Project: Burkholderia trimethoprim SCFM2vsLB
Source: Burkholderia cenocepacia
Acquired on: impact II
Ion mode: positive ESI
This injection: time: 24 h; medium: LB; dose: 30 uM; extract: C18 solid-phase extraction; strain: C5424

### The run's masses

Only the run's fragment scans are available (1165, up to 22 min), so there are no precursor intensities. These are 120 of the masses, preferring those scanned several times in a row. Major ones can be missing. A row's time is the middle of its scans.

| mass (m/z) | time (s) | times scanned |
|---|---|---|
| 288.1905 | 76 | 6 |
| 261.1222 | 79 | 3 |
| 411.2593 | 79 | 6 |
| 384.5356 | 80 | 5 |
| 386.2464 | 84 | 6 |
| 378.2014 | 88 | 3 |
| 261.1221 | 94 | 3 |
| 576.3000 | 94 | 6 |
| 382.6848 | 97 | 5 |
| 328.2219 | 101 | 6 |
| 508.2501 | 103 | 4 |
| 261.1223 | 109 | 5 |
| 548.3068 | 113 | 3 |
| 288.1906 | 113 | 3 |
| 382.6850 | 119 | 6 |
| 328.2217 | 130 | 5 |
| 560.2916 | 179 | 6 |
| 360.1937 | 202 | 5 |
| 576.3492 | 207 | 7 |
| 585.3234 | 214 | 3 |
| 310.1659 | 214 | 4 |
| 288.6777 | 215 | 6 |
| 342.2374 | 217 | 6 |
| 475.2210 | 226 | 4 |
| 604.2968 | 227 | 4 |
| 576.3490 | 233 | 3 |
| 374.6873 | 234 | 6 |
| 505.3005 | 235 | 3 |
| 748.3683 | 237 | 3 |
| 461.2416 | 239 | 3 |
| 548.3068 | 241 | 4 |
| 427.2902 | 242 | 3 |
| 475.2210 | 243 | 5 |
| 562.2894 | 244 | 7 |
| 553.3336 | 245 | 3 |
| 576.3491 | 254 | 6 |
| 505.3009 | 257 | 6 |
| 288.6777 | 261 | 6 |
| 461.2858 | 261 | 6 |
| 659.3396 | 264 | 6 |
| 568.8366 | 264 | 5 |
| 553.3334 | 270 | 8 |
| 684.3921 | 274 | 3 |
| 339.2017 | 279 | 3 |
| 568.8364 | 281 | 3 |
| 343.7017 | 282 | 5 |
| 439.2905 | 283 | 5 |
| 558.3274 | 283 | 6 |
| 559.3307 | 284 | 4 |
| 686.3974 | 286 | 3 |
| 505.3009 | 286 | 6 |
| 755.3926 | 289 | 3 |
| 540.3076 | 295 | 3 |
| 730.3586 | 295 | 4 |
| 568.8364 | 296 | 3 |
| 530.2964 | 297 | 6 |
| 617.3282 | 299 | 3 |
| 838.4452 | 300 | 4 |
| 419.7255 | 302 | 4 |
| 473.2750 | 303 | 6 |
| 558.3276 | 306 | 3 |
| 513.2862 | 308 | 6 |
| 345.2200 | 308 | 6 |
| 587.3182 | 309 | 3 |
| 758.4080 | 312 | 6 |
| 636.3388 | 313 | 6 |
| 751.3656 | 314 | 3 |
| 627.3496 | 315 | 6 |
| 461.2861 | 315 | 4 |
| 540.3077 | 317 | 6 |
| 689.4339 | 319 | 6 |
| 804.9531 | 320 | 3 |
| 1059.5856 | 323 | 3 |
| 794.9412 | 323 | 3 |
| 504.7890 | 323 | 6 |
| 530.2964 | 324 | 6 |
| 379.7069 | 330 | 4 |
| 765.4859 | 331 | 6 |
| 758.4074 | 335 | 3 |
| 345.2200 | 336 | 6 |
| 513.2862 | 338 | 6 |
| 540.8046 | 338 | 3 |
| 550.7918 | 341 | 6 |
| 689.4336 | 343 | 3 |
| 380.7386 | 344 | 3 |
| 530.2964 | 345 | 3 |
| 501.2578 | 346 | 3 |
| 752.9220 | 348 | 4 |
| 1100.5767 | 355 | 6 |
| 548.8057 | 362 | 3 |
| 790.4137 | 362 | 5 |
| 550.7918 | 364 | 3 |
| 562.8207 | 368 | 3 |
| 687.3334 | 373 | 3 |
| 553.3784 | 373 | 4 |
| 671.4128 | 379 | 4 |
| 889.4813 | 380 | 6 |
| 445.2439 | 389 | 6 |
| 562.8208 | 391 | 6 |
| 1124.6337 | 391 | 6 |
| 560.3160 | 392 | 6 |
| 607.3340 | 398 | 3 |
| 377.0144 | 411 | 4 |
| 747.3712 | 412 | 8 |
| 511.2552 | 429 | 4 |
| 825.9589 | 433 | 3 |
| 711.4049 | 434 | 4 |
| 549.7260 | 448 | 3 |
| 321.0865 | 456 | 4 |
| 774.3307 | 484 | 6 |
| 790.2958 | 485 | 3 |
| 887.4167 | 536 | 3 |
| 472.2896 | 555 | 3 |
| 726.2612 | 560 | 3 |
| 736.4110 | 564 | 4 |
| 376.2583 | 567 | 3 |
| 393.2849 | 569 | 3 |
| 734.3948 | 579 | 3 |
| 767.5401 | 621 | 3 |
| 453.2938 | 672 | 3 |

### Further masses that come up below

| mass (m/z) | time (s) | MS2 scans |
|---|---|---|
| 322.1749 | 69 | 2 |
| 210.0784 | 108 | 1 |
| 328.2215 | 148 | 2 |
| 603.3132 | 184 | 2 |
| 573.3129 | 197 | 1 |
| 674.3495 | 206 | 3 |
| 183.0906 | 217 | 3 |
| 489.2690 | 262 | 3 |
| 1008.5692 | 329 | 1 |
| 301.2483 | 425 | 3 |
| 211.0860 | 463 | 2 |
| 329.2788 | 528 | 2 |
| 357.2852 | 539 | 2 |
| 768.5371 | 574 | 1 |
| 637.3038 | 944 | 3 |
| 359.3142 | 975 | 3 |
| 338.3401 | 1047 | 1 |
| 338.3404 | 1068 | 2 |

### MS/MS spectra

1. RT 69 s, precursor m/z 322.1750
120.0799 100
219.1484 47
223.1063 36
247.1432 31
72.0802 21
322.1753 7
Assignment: Likely Val-Phe-Gly, CC(C)C(N)C(=O)NC(Cc1ccccc1)C(=O)NCC(=O)O or a close isomer (C16H23N3O4, [M+H]+). (p = 0.78). Likely class: Polypeptides.
Peaks: 72.0802 C4H10N+; 120.0799 C8H10N+; 219.1484 C13H19N2O+; 223.1063 C11H15N2O3+; 247.1432 C14H19N2O2+; 322.1753 precursor

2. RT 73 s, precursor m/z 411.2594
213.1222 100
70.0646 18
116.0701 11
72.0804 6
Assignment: Likely CC(C)C(N)C(=O)NC(C(=O)N1CCCC1C(=O)N1CCCC1C(=O)O)C(C)C or a close isomer (C20H34N4O5, [M+H]+). (p = 0.76). Likely class: Polypeptides.
Peaks: 70.0646 C4H8N+; 72.0804 C4H10N+; 116.0701 C5H10NO2+; 213.1222 C10H17N2O3+

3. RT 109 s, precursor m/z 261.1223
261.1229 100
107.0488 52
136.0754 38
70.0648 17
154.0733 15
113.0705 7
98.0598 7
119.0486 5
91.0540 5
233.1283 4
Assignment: Level 2: cyclo(tyrosyl-prolyl) | C14H16N2O3 | [M+H]+ | O=C1C(Cc2ccc(O)cc2)N=C(O)C2CCCN12. Belongs to Carboxylic acids and derivatives.
Peaks: 70.0648 C4H8N+ pyrrolinium (proline/pyrrolidine immonium); 91.0540 C7H7+ benzyl/tropylium; 98.0598 C5H8NO+; 107.0488 C7H7O+ hydroxybenzyl; 113.0705 C5H9N2O+; 119.0486 C8H7O+; 136.0754 C8H10NO+ tyrosine immonium; 233.1283 C13H17N2O2+; 261.1229 precursor

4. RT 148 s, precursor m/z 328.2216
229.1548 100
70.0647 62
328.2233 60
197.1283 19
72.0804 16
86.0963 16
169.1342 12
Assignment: Tentatively Diprotin B, CC(C)CC(NC(=O)C1CCCN1C(=O)C(N)C(C)C)C(=O)O or a related isomer (C16H29N3O4, [M+H]+). (p = 0.52). Likely class: Carboxylic acids and derivatives.
Candidates for C16H29N3O4 [M+H]+, with the chance of each: Diprotin B, CC(C)CC(NC(=O)C1CCCN1C(=O)C(N)C(C)C)C(=O)O: 30%; CCC(C)C(NC(=O)C1CCCN1C(=O)C(N)C(C)C)C(=O)O: 11%; none of these: 59%
Peaks: 70.0647 C4H8N+; 72.0804 C4H10N+; 86.0963 C5H12N+; 169.1342 C9H17N2O+; 197.1283 C10H17N2O2+; 229.1548 C11H21N2O3+; 328.2233 precursor

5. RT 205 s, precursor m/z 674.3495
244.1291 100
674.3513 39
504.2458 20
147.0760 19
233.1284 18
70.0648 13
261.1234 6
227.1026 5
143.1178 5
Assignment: Tentatively CC(N)C(=O)NC(C(=O)N1CCCC1C(=O)NC(Cc1ccc(O)cc1)C(=O)N1CCCC1C(=O)NC(CCC(N)=O)C(=O)O)C(C)C or a related isomer (C32H47N7O9, [M+H]+). (p = 0.52).
Peaks: 70.0648 C4H8N+; 143.1178 C7H15N2O+; 147.0760 C5H11N2O3+; 233.1284 C13H17N2O2+; 261.1234 C14H17N2O3+; 674.3513 precursor

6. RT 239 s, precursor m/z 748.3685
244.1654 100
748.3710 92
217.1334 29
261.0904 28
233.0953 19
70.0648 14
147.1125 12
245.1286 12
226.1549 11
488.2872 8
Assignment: Likely CSCCC(NC(=O)C(N)CCC(=O)O)C(=O)N1CCCC1C(=O)NC(Cc1ccccc1)C(=O)N1CCCC1C(=O)NC(CCCCN)C(=O)O or a close isomer (C35H53N7O9S, [M+H]+). (p = 0.76). Likely class: Polypeptides.
Peaks: 70.0648 C4H8N+; 147.1125 C6H15N2O2+; 217.1334 C13H17N2O+; 226.1549 C11H20N3O2+; 244.1654 C11H22N3O3+; 748.3710 precursor

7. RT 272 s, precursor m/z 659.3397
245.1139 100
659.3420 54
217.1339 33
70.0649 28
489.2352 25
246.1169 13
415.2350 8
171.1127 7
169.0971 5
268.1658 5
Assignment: Likely CC(NC(=O)C(N)C(C)C)C(=O)N1CCCC1C(=O)NC(Cc1ccccc1)C(=O)N1CCCC1C(=O)NC(CCC(=O)O)C(=O)O or a close isomer (C32H46N6O9, [M+H]+). (p = 0.79). Likely class: Carboxylic acids and derivatives.
Peaks: 70.0649 C4H8N+; 169.0971 C8H13N2O2+; 171.1127 C8H15N2O2+; 217.1339 C13H17N2O+; 268.1658 C13H22N3O3+; 659.3420 precursor

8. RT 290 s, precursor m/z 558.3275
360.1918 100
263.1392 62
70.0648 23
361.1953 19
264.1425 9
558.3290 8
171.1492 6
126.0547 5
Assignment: Likely CC(C)C(N)C(=O)NC(C(=O)N1CCCC1C(=O)N1CCCC1C(=O)NC(Cc1ccccc1)C(=O)O)C(C)C or a close isomer (C29H43N5O6, [M+H]+). (p = 0.79). Likely class: Polypeptides.
Peaks: 70.0648 C4H8N+; 126.0547 C6H8NO2+; 171.1492 C9H19N2O+; 263.1392 C14H19N2O3+; 360.1918 C19H26N3O4+; 558.3290 precursor

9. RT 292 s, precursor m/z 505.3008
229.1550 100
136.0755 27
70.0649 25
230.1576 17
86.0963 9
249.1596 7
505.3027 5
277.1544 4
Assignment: Tentatively CCC(C)C(NC(=O)C1CCCN1C(=O)C(NC(=O)C(N)Cc1ccc(O)cc1)C(C)CC)C(=O)O or a related isomer (C26H40N4O6, [M+H]+). (p = 0.53).
Peaks: 70.0649 C4H8N+; 86.0963 C5H12N+; 136.0755 C8H10NO+; 229.1550 C11H21N2O3+; 249.1596 C14H21N2O2+; 277.1544 C15H21N2O3+; 505.3027 precursor

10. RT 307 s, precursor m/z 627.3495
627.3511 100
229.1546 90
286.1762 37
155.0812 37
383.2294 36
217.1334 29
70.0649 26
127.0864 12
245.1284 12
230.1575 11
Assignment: Likely Isoleucine, L-prolyl-phenylalanyl-prolylglycyl-prolyl-, CCC(C)C(NC(=O)C1CCCN1C(=O)CNC(=O)C1CCCN1C(=O)C(Cc1ccccc1)NC(=O)C1CCCN1)C(=O)O or a close isomer (C32H46N6O7, [M+H]+). (p = 0.71). Likely class: Polypeptides.
Peaks: 70.0649 C4H8N+; 127.0864 C6H11N2O+; 155.0812 C7H11N2O2+; 217.1334 C13H17N2O+; 229.1546 C11H21N2O3+; 245.1284 C14H17N2O2+; 627.3511 precursor

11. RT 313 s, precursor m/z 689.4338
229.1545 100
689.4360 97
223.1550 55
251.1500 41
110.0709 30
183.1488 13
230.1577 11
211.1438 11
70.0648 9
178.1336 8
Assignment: Tentatively CC(C)CC(NC(=O)C1CCCN1C(=O)C(CC(C)C)NC(=O)C1CCCN1C(=O)C(CC(C)C)NC(=O)C(N)Cc1cnc[nH]1)C(=O)O or a related isomer (C34H56N8O7, [M+H]+). (p = 0.51).
Candidates for C34H56N8O7 [M+H]+, with the chance of each: CC(C)CC(NC(=O)C1CCCN1C(=O)C(CC(C)C)NC(=O)C1CCCN1C(=O)C(CC(C)C)NC(=O)C(N)Cc1cnc[nH]1)C(=O)O: 31%; CC(C)CC(N)C(=O)NC(Cc1cnc[nH]1)C(=O)NC(CC(C)C)C(=O)N1CCCC1C(=O)NC(CC(C)C)C(=O)N1CCCC1C(=O)O: 4%; none of these: 65%
Peaks: 70.0648 C4H8N+; 110.0709 C5H8N3+; 178.1336 C10H16N3+; 183.1488 C10H19N2O+; 211.1438 C11H19N2O2+; 229.1545 C11H21N2O3+; 689.4360 precursor

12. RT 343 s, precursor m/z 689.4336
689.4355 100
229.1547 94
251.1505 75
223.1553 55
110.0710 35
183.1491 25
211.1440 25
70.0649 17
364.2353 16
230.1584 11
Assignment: Tentatively CC(C)CC(N)C(=O)NC(Cc1cnc[nH]1)C(=O)NC(CC(C)C)C(=O)N1CCCC1C(=O)NC(CC(C)C)C(=O)N1CCCC1C(=O)O or a related isomer (C34H56N8O7, [M+H]+). (p = 0.63). Likely class: Polypeptides.
Peaks: 70.0649 C4H8N+; 110.0710 C5H8N3+; 183.1491 C10H19N2O+; 211.1440 C11H19N2O2+; 229.1547 C11H21N2O3+; 689.4355 precursor

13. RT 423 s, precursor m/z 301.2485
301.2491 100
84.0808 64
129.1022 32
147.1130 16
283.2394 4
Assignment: [M+H]+ of C16H32N2O3, probably Lys-C10:0, CCCCCCCCCC(=O)NC(CCCCN)C(=O)O. (p = 0.74). Likely class: Carboxylic acids and derivatives.
Candidates for C16H32N2O3 [M+H]+, with the chance of each: Lys-C10:0, CCCCCCCCCC(=O)NC(CCCCN)C(=O)O: 74%; none of these: 26%
Peaks: 84.0808 C5H10N+; 129.1022 C6H13N2O+; 147.1130 C6H15N2O2+; 283.2394 C16H31N2O2+; 301.2491 precursor

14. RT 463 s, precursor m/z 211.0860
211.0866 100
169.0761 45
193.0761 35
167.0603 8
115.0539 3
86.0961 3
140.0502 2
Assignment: [M+H]+ of C13H10N2O, probably 1-acetyl beta carboline, CC(=O)c1nccc2c1[nH]c1ccccc12. (p = 0.74).
Candidates for C13H10N2O [M+H]+, with the chance of each: 1-acetyl beta carboline, CC(=O)c1nccc2c1[nH]c1ccccc12: 74%; 1-(3H-benzo[e]benzimidazol-2-yl)ethanone, CC(=O)c1nc2c(ccc3ccccc32)[nH]1: 5%; none of these: 21%
Peaks: 115.0539 C9H7+; 140.0502 C10H6N+; 167.0603 C11H7N2+; 169.0761 C11H9N2+; 193.0761 C13H9N2+; 211.0866 precursor

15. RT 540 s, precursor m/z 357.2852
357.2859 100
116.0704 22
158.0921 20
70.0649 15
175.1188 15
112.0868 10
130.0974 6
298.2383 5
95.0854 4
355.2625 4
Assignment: [M+H]+ of C18H36N4O3. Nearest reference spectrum Arg-C12:0, CCCCCCCCCCCC(=O)NC(CCCNC(=N)N)C(=O)O; the fit is partial, so an isomer is as likely. Chain isomers are possible. Belongs to Carboxylic acids and derivatives.
Peaks: 70.0649 C4H8N+; 95.0854 C7H11+; 112.0868 C5H10N3+; 116.0704 C5H10NO2+; 130.0974 C5H12N3O+; 158.0921 C6H12N3O2+; 175.1188 C6H15N4O2+; 298.2383 C17H32NO3+; 357.2859 precursor

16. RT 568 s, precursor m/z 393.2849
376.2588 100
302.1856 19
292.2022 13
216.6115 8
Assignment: Tentatively CC(C)(C)C(=O)Nc1cc(NC(=O)C(C)(C)C)cc(NC(=O)C(C)(C)C)c1 (C21H33N3O3, [M+NH4]+). (p = 0.65).
Candidates for C21H33N3O3 [M+NH4]+, with the chance of each: CC(C)(C)C(=O)Nc1cc(NC(=O)C(C)(C)C)cc(NC(=O)C(C)(C)C)c1: 65%; none of these: 35%
Peaks: 292.2022 C16H26N3O2+; 376.2588 C21H34N3O3+

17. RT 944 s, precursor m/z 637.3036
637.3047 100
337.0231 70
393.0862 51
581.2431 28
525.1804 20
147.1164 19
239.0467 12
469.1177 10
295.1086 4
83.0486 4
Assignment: Tentatively CC(C)(C)c1ccc(OP2(=O)OCC3(CO2)COP(=O)(Oc2ccc(C(C)(C)C)cc2C(C)(C)C)OC3)c(C(C)(C)C)c1 (C33H50O8P2, [M+H]+). (p = 0.64).
Candidates for C33H50O8P2 [M+H]+, with the chance of each: CC(C)(C)c1ccc(OP2(=O)OCC3(CO2)COP(=O)(Oc2ccc(C(C)(C)C)cc2C(C)(C)C)OC3)c(C(C)(C)C)c1: 64%; none of these: 36%
Peaks: 83.0486 C5H7O+; 147.1164 C11H15+; 393.0862 C15H23O8P2+; 469.1177 C21H27O8P2+; 525.1804 C25H35O8P2+; 581.2431 C29H43O8P2+; 637.3047 precursor

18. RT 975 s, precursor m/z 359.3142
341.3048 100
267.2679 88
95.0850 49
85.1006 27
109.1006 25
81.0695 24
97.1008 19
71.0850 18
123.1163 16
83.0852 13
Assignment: [M+H]+ of C21H42O4. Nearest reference: MG 18:0; the fit is partial. Class: monoacylglycerol.
Peaks: 71.0850 C5H11+; 81.0695 C6H9+; 83.0852 C6H11+; 85.1006 C6H13+; 95.0850 C7H11+; 97.1008 C7H13+; 109.1006 C8H13+; 123.1163 C9H15+; 267.2679 C18H35O+; 341.3048 C21H41O3+

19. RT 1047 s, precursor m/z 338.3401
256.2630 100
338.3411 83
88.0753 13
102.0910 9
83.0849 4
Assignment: Likely N-cyclohexylhexadecanamide, CCCCCCCCCCCCCCCC(=O)NC1CCCCC1 or a close isomer (C22H43NO, [M+H]+). (p = 0.74). Likely class: Fatty Acyls.
Peaks: 83.0849 C6H11+; 88.0753 C4H10NO+; 102.0910 C5H12NO+; 256.2630 C16H34NO+; 338.3411 precursor

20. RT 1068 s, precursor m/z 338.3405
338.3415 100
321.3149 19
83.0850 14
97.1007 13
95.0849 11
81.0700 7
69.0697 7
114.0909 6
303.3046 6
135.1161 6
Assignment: Level 3: C22H43NO | [M+H]+ | FA 22:1 amide or isomer. The chain is known only by its carbons and double bonds. (fatty acid amide).
Peaks: 69.0697 C5H9+; 81.0700 C6H9+; 83.0850 C6H11+; 95.0849 C7H11+; 97.1007 C7H13+; 114.0909 C6H12NO+; 135.1161 C10H15+; 303.3046 C22H39+; 321.3149 C22H41O+; 338.3415 precursor

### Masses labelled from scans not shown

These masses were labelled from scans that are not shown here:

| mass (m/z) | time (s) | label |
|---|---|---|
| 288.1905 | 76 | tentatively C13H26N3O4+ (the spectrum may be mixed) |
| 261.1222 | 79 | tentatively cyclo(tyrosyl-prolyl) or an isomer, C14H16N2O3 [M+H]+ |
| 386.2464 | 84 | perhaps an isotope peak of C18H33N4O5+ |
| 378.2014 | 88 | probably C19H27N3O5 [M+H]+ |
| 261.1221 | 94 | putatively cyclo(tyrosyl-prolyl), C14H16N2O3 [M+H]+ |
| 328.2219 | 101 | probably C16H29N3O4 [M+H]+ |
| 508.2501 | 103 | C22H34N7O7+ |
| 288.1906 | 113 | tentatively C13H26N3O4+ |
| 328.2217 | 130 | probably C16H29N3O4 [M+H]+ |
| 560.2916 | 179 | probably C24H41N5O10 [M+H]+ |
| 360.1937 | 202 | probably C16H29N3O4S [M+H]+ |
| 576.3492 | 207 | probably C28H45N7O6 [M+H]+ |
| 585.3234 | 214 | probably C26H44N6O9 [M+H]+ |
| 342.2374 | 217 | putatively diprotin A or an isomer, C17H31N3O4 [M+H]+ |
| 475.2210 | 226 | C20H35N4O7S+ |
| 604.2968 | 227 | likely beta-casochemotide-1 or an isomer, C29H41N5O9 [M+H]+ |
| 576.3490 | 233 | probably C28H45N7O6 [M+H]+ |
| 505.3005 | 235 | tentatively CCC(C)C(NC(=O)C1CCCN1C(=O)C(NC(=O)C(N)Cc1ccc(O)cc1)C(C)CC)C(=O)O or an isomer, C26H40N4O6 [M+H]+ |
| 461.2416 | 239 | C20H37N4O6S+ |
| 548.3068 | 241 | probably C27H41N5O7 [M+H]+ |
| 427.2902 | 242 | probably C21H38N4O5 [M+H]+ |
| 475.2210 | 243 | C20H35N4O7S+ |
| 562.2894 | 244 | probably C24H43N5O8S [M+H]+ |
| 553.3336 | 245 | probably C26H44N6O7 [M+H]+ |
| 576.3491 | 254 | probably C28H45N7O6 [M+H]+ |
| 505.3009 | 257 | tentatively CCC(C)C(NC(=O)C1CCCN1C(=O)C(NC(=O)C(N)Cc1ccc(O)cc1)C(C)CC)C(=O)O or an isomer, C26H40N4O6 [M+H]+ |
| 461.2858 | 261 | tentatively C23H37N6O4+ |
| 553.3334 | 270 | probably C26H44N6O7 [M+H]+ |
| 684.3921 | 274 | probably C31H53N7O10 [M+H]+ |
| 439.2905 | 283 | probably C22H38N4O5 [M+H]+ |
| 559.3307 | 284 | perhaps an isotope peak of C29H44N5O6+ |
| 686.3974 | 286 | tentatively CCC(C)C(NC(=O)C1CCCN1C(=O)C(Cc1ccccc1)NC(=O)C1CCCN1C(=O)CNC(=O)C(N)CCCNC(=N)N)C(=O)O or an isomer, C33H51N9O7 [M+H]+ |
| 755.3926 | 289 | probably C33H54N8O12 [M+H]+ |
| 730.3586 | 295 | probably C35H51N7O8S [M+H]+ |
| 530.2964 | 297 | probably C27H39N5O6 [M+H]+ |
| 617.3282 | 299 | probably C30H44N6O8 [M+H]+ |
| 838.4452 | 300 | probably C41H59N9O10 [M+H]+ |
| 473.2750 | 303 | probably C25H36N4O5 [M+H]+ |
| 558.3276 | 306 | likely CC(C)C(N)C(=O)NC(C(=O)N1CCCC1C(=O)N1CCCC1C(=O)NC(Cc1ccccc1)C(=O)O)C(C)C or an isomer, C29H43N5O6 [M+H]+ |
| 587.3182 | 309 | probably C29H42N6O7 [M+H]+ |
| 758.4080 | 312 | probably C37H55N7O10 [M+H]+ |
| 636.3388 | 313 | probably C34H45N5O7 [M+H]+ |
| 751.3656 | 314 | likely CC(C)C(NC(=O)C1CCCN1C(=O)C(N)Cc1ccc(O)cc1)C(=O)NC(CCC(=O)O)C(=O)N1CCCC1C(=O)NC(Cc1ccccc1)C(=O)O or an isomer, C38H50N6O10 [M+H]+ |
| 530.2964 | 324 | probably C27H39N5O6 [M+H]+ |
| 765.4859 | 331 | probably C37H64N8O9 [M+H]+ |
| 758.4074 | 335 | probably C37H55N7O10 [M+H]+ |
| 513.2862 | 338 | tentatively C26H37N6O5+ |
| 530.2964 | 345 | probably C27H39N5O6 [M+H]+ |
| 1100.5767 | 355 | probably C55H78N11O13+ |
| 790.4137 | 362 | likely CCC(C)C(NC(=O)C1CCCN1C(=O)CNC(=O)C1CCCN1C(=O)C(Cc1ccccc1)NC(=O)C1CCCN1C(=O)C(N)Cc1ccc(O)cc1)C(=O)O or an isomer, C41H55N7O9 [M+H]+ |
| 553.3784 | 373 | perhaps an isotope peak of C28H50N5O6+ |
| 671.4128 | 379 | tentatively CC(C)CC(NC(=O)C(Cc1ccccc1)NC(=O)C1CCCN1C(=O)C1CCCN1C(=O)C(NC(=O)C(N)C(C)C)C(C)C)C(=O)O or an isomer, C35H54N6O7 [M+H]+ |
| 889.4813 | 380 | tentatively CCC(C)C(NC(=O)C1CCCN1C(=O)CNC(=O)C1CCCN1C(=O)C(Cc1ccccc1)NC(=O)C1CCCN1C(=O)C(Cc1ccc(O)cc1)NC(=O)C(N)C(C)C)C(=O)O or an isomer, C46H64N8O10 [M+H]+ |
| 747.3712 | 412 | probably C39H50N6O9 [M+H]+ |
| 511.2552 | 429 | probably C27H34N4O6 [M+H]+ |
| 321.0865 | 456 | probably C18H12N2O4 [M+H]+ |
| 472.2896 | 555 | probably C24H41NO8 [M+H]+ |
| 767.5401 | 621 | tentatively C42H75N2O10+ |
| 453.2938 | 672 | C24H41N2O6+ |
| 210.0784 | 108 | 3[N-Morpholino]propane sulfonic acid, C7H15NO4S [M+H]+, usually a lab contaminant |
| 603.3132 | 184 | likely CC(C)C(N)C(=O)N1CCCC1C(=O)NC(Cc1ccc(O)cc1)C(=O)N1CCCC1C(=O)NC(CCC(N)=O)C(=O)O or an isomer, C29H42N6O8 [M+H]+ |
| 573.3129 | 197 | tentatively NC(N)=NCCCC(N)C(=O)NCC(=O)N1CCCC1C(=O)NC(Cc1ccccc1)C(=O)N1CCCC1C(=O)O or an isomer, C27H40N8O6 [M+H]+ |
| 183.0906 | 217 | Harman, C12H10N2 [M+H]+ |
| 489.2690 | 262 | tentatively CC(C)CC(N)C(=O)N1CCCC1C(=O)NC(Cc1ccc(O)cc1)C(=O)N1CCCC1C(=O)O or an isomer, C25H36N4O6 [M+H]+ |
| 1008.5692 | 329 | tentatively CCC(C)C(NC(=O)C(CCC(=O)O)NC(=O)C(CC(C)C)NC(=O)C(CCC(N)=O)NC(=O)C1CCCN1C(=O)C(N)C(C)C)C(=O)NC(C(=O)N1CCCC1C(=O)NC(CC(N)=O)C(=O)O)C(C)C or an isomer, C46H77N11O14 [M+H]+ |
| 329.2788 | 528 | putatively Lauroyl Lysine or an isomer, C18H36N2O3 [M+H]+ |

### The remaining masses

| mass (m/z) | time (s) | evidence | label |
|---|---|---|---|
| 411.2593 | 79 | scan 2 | likely CC(C)C(N)C(=O)NC(C(=O)N1CCCC1C(=O)N1CCCC1C(=O)O)C(C)C or an isomer, C20H34N4O5 [M+H]+ |
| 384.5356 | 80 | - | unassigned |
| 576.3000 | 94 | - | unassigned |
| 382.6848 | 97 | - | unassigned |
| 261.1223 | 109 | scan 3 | putatively cyclo(tyrosyl-prolyl), C14H16N2O3 [M+H]+ |
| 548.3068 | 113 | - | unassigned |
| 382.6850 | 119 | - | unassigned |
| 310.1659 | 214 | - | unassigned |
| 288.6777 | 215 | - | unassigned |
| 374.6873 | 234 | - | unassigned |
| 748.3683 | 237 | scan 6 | likely CSCCC(NC(=O)C(N)CCC(=O)O)C(=O)N1CCCC1C(=O)NC(Cc1ccccc1)C(=O)N1CCCC1C(=O)NC(CCCCN)C(=O)O or an isomer, C35H53N7O9S [M+H]+ |
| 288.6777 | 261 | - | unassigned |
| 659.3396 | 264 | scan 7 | likely CC(NC(=O)C(N)C(C)C)C(=O)N1CCCC1C(=O)NC(Cc1ccccc1)C(=O)N1CCCC1C(=O)NC(CCC(=O)O)C(=O)O or an isomer, C32H46N6O9 [M+H]+ |
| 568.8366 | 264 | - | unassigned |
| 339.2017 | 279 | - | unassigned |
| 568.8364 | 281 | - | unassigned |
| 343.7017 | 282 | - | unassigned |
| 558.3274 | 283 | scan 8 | likely CC(C)C(N)C(=O)NC(C(=O)N1CCCC1C(=O)N1CCCC1C(=O)NC(Cc1ccccc1)C(=O)O)C(C)C or an isomer, C29H43N5O6 [M+H]+ |
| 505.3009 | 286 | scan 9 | tentatively CCC(C)C(NC(=O)C1CCCN1C(=O)C(NC(=O)C(N)Cc1ccc(O)cc1)C(C)CC)C(=O)O or an isomer, C26H40N4O6 [M+H]+ |
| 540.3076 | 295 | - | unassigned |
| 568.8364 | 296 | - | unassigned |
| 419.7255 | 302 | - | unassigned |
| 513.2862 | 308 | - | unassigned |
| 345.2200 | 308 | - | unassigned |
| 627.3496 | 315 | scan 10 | likely Isoleucine, L-prolyl-phenylalanyl-prolylglycyl-prolyl- or an isomer, C32H46N6O7 [M+H]+ |
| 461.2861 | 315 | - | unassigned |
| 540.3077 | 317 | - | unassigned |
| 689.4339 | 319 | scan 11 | tentatively CC(C)CC(NC(=O)C1CCCN1C(=O)C(CC(C)C)NC(=O)C1CCCN1C(=O)C(CC(C)C)NC(=O)C(N)Cc1cnc[nH]1)C(=O)O or an isomer, C34H56N8O7 [M+H]+ |
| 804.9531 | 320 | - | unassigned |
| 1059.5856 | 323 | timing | probably [2M+H]+ of the molecule that gives 530.2964 (C27H39N5O6) |
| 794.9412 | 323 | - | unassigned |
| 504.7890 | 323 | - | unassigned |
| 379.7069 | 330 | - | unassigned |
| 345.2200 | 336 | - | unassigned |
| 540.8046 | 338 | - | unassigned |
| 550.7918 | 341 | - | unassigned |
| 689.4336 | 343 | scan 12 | tentatively CC(C)CC(N)C(=O)NC(Cc1cnc[nH]1)C(=O)NC(CC(C)C)C(=O)N1CCCC1C(=O)NC(CC(C)C)C(=O)N1CCCC1C(=O)O or an isomer, C34H56N8O7 [M+H]+ |
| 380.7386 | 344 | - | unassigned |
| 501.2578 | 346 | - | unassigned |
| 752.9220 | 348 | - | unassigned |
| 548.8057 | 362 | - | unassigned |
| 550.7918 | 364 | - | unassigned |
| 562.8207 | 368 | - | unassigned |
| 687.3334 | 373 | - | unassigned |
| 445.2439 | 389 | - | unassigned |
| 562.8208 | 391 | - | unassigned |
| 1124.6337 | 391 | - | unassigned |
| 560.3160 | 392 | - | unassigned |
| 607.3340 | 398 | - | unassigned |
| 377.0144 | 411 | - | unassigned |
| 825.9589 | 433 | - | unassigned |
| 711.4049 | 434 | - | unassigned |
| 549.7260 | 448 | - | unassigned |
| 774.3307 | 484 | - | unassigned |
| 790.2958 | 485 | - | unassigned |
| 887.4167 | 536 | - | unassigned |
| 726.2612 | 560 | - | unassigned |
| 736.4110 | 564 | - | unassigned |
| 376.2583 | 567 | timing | probably [M+H]+ of the molecule that gives 393.2849 (C21H33N3O3), usually a lab contaminant |
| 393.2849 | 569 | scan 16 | tentatively CC(C)(C)C(=O)Nc1cc(NC(=O)C(C)(C)C)cc(NC(=O)C(C)(C)C)c1, C21H33N3O3 [M+NH4]+, usually a lab contaminant |
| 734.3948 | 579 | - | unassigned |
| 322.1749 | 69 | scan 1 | likely Val-Phe-Gly or an isomer, C16H23N3O4 [M+H]+ |
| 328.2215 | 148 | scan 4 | tentatively Diprotin B or an isomer, C16H29N3O4 [M+H]+ |
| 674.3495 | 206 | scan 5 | tentatively CC(N)C(=O)NC(C(=O)N1CCCC1C(=O)NC(Cc1ccc(O)cc1)C(=O)N1CCCC1C(=O)NC(CCC(N)=O)C(=O)O)C(C)C or an isomer, C32H47N7O9 [M+H]+ |
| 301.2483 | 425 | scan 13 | likely Lys-C10:0, C16H32N2O3 [M+H]+ |
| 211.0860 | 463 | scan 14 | likely 1-acetyl beta carboline, C13H10N2O [M+H]+ |
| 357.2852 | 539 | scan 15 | tentatively Arg-C12:0 or an isomer, C18H36N4O3 [M+H]+ |
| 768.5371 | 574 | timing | probably [2M+NH4]+ of the molecule that gives 393.2849 (C21H33N3O3), usually a lab contaminant |
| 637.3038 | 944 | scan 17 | tentatively CC(C)(C)c1ccc(OP2(=O)OCC3(CO2)COP(=O)(Oc2ccc(C(C)(C)C)cc2C(C)(C)C)OC3)c(C(C)(C)C)c1, C33H50O8P2 [M+H]+, usually a lab contaminant |
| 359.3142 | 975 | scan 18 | tentatively MG 18:0 or an isomer, C21H42O4 [M+H]+ |
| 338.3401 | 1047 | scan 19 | likely N-cyclohexylhexadecanamide or an isomer, C22H43NO [M+H]+, usually a lab contaminant |
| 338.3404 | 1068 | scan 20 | tentatively FA 22:1 amide or an isomer, C22H43NO [M+H]+, usually a lab contaminant |

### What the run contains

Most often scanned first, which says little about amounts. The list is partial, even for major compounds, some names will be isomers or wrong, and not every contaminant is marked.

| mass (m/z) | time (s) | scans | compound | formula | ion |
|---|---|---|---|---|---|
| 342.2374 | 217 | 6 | putatively diprotin A or an isomer | C17H31N3O4 | [M+H]+ |
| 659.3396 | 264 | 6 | likely CC(NC(=O)C(N)C(C)C)C(=O)N1CCCC1C(=O)NC(Cc1ccccc1)C(=O)N1CCCC1C(=O)NC(CCC(=O)O)C(=O)O or an isomer | C32H46N6O9 | [M+H]+ |
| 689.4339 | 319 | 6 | tentatively CC(C)CC(NC(=O)C1CCCN1C(=O)C(CC(C)C)NC(=O)C1CCCN1C(=O)C(CC(C)C)NC(=O)C(N)Cc1cnc[nH]1)C(=O)O or an isomer | C34H56N8O7 | [M+H]+ |
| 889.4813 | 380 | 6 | tentatively CCC(C)C(NC(=O)C1CCCN1C(=O)CNC(=O)C1CCCN1C(=O)C(Cc1ccccc1)NC(=O)C1CCCN1C(=O)C(Cc1ccc(O)cc1)NC(=O)C(N)C(C)C)C(=O)O or an isomer | C46H64N8O10 | [M+H]+ |
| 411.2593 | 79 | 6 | likely CC(C)C(N)C(=O)NC(C(=O)N1CCCC1C(=O)N1CCCC1C(=O)O)C(C)C or an isomer | C20H34N4O5 | [M+H]+ |
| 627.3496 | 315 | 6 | likely Isoleucine, L-prolyl-phenylalanyl-prolylglycyl-prolyl- or an isomer | C32H46N6O7 | [M+H]+ |
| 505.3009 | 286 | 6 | tentatively CCC(C)C(NC(=O)C1CCCN1C(=O)C(NC(=O)C(N)Cc1ccc(O)cc1)C(C)CC)C(=O)O or an isomer | C26H40N4O6 | [M+H]+ |
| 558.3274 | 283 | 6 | likely CC(C)C(N)C(=O)NC(C(=O)N1CCCC1C(=O)N1CCCC1C(=O)NC(Cc1ccccc1)C(=O)O)C(C)C or an isomer | C29H43N5O6 | [M+H]+ |
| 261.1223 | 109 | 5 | putatively cyclo(tyrosyl-prolyl) | C14H16N2O3 | [M+H]+ |
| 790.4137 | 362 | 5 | likely CCC(C)C(NC(=O)C1CCCN1C(=O)CNC(=O)C1CCCN1C(=O)C(Cc1ccccc1)NC(=O)C1CCCN1C(=O)C(N)Cc1ccc(O)cc1)C(=O)O or an isomer | C41H55N7O9 | [M+H]+ |
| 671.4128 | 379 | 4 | tentatively CC(C)CC(NC(=O)C(Cc1ccccc1)NC(=O)C1CCCN1C(=O)C1CCCN1C(=O)C(NC(=O)C(N)C(C)C)C(C)C)C(=O)O or an isomer | C35H54N6O7 | [M+H]+ |
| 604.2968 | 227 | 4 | likely beta-casochemotide-1 or an isomer | C29H41N5O9 | [M+H]+ |
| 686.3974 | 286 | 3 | tentatively CCC(C)C(NC(=O)C1CCCN1C(=O)C(Cc1ccccc1)NC(=O)C1CCCN1C(=O)CNC(=O)C(N)CCCNC(=N)N)C(=O)O or an isomer | C33H51N9O7 | [M+H]+ |
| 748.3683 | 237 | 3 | likely CSCCC(NC(=O)C(N)CCC(=O)O)C(=O)N1CCCC1C(=O)NC(Cc1ccccc1)C(=O)N1CCCC1C(=O)NC(CCCCN)C(=O)O or an isomer | C35H53N7O9S | [M+H]+ |
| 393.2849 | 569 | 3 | tentatively CC(C)(C)C(=O)Nc1cc(NC(=O)C(C)(C)C)cc(NC(=O)C(C)(C)C)c1, usually a lab contaminant | C21H33N3O3 | [M+NH4]+ |
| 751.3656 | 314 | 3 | likely CC(C)C(NC(=O)C1CCCN1C(=O)C(N)Cc1ccc(O)cc1)C(=O)NC(CCC(=O)O)C(=O)N1CCCC1C(=O)NC(Cc1ccccc1)C(=O)O or an isomer | C38H50N6O10 | [M+H]+ |
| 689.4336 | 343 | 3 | tentatively CC(C)CC(N)C(=O)NC(Cc1cnc[nH]1)C(=O)NC(CC(C)C)C(=O)N1CCCC1C(=O)NC(CC(C)C)C(=O)N1CCCC1C(=O)O or an isomer | C34H56N8O7 | [M+H]+ |
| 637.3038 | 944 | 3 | tentatively CC(C)(C)c1ccc(OP2(=O)OCC3(CO2)COP(=O)(Oc2ccc(C(C)(C)C)cc2C(C)(C)C)OC3)c(C(C)(C)C)c1, usually a lab contaminant | C33H50O8P2 | [M+H]+ |
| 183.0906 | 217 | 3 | Harman | C12H10N2 | [M+H]+ |
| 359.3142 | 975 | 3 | tentatively MG 18:0 or an isomer | C21H42O4 | [M+H]+ |
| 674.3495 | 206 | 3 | tentatively CC(N)C(=O)NC(C(=O)N1CCCC1C(=O)NC(Cc1ccc(O)cc1)C(=O)N1CCCC1C(=O)NC(CCC(N)=O)C(=O)O)C(C)C or an isomer | C32H47N7O9 | [M+H]+ |
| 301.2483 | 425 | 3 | likely Lys-C10:0 | C16H32N2O3 | [M+H]+ |
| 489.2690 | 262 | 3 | tentatively CC(C)CC(N)C(=O)N1CCCC1C(=O)NC(Cc1ccc(O)cc1)C(=O)N1CCCC1C(=O)O or an isomer | C25H36N4O6 | [M+H]+ |
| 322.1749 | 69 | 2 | likely Val-Phe-Gly or an isomer | C16H23N3O4 | [M+H]+ |
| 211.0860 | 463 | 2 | likely 1-acetyl beta carboline | C13H10N2O | [M+H]+ |
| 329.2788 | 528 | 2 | putatively Lauroyl Lysine or an isomer | C18H36N2O3 | [M+H]+ |
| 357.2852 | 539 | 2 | tentatively Arg-C12:0 or an isomer | C18H36N4O3 | [M+H]+ |
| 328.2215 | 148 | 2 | tentatively Diprotin B or an isomer | C16H29N3O4 | [M+H]+ |
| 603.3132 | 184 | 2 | likely CC(C)C(N)C(=O)N1CCCC1C(=O)NC(Cc1ccc(O)cc1)C(=O)N1CCCC1C(=O)NC(CCC(N)=O)C(=O)O or an isomer | C29H42N6O8 | [M+H]+ |
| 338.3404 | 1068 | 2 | tentatively FA 22:1 amide or an isomer, usually a lab contaminant | C22H43NO | [M+H]+ |
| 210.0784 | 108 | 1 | 3[N-Morpholino]propane sulfonic acid, usually a lab contaminant | C7H15NO4S | [M+H]+ |
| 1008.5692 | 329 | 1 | tentatively CCC(C)C(NC(=O)C(CCC(=O)O)NC(=O)C(CC(C)C)NC(=O)C(CCC(N)=O)NC(=O)C1CCCN1C(=O)C(N)C(C)C)C(=O)NC(C(=O)N1CCCC1C(=O)NC(CC(N)=O)C(=O)O)C(C)C or an isomer | C46H77N11O14 | [M+H]+ |
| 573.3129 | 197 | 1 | tentatively NC(N)=NCCCC(N)C(=O)NCC(=O)N1CCCC1C(=O)NC(Cc1ccccc1)C(=O)N1CCCC1C(=O)O or an isomer | C27H40N8O6 | [M+H]+ |
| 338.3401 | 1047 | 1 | likely N-cyclohexylhexadecanamide or an isomer, usually a lab contaminant | C22H43NO | [M+H]+ |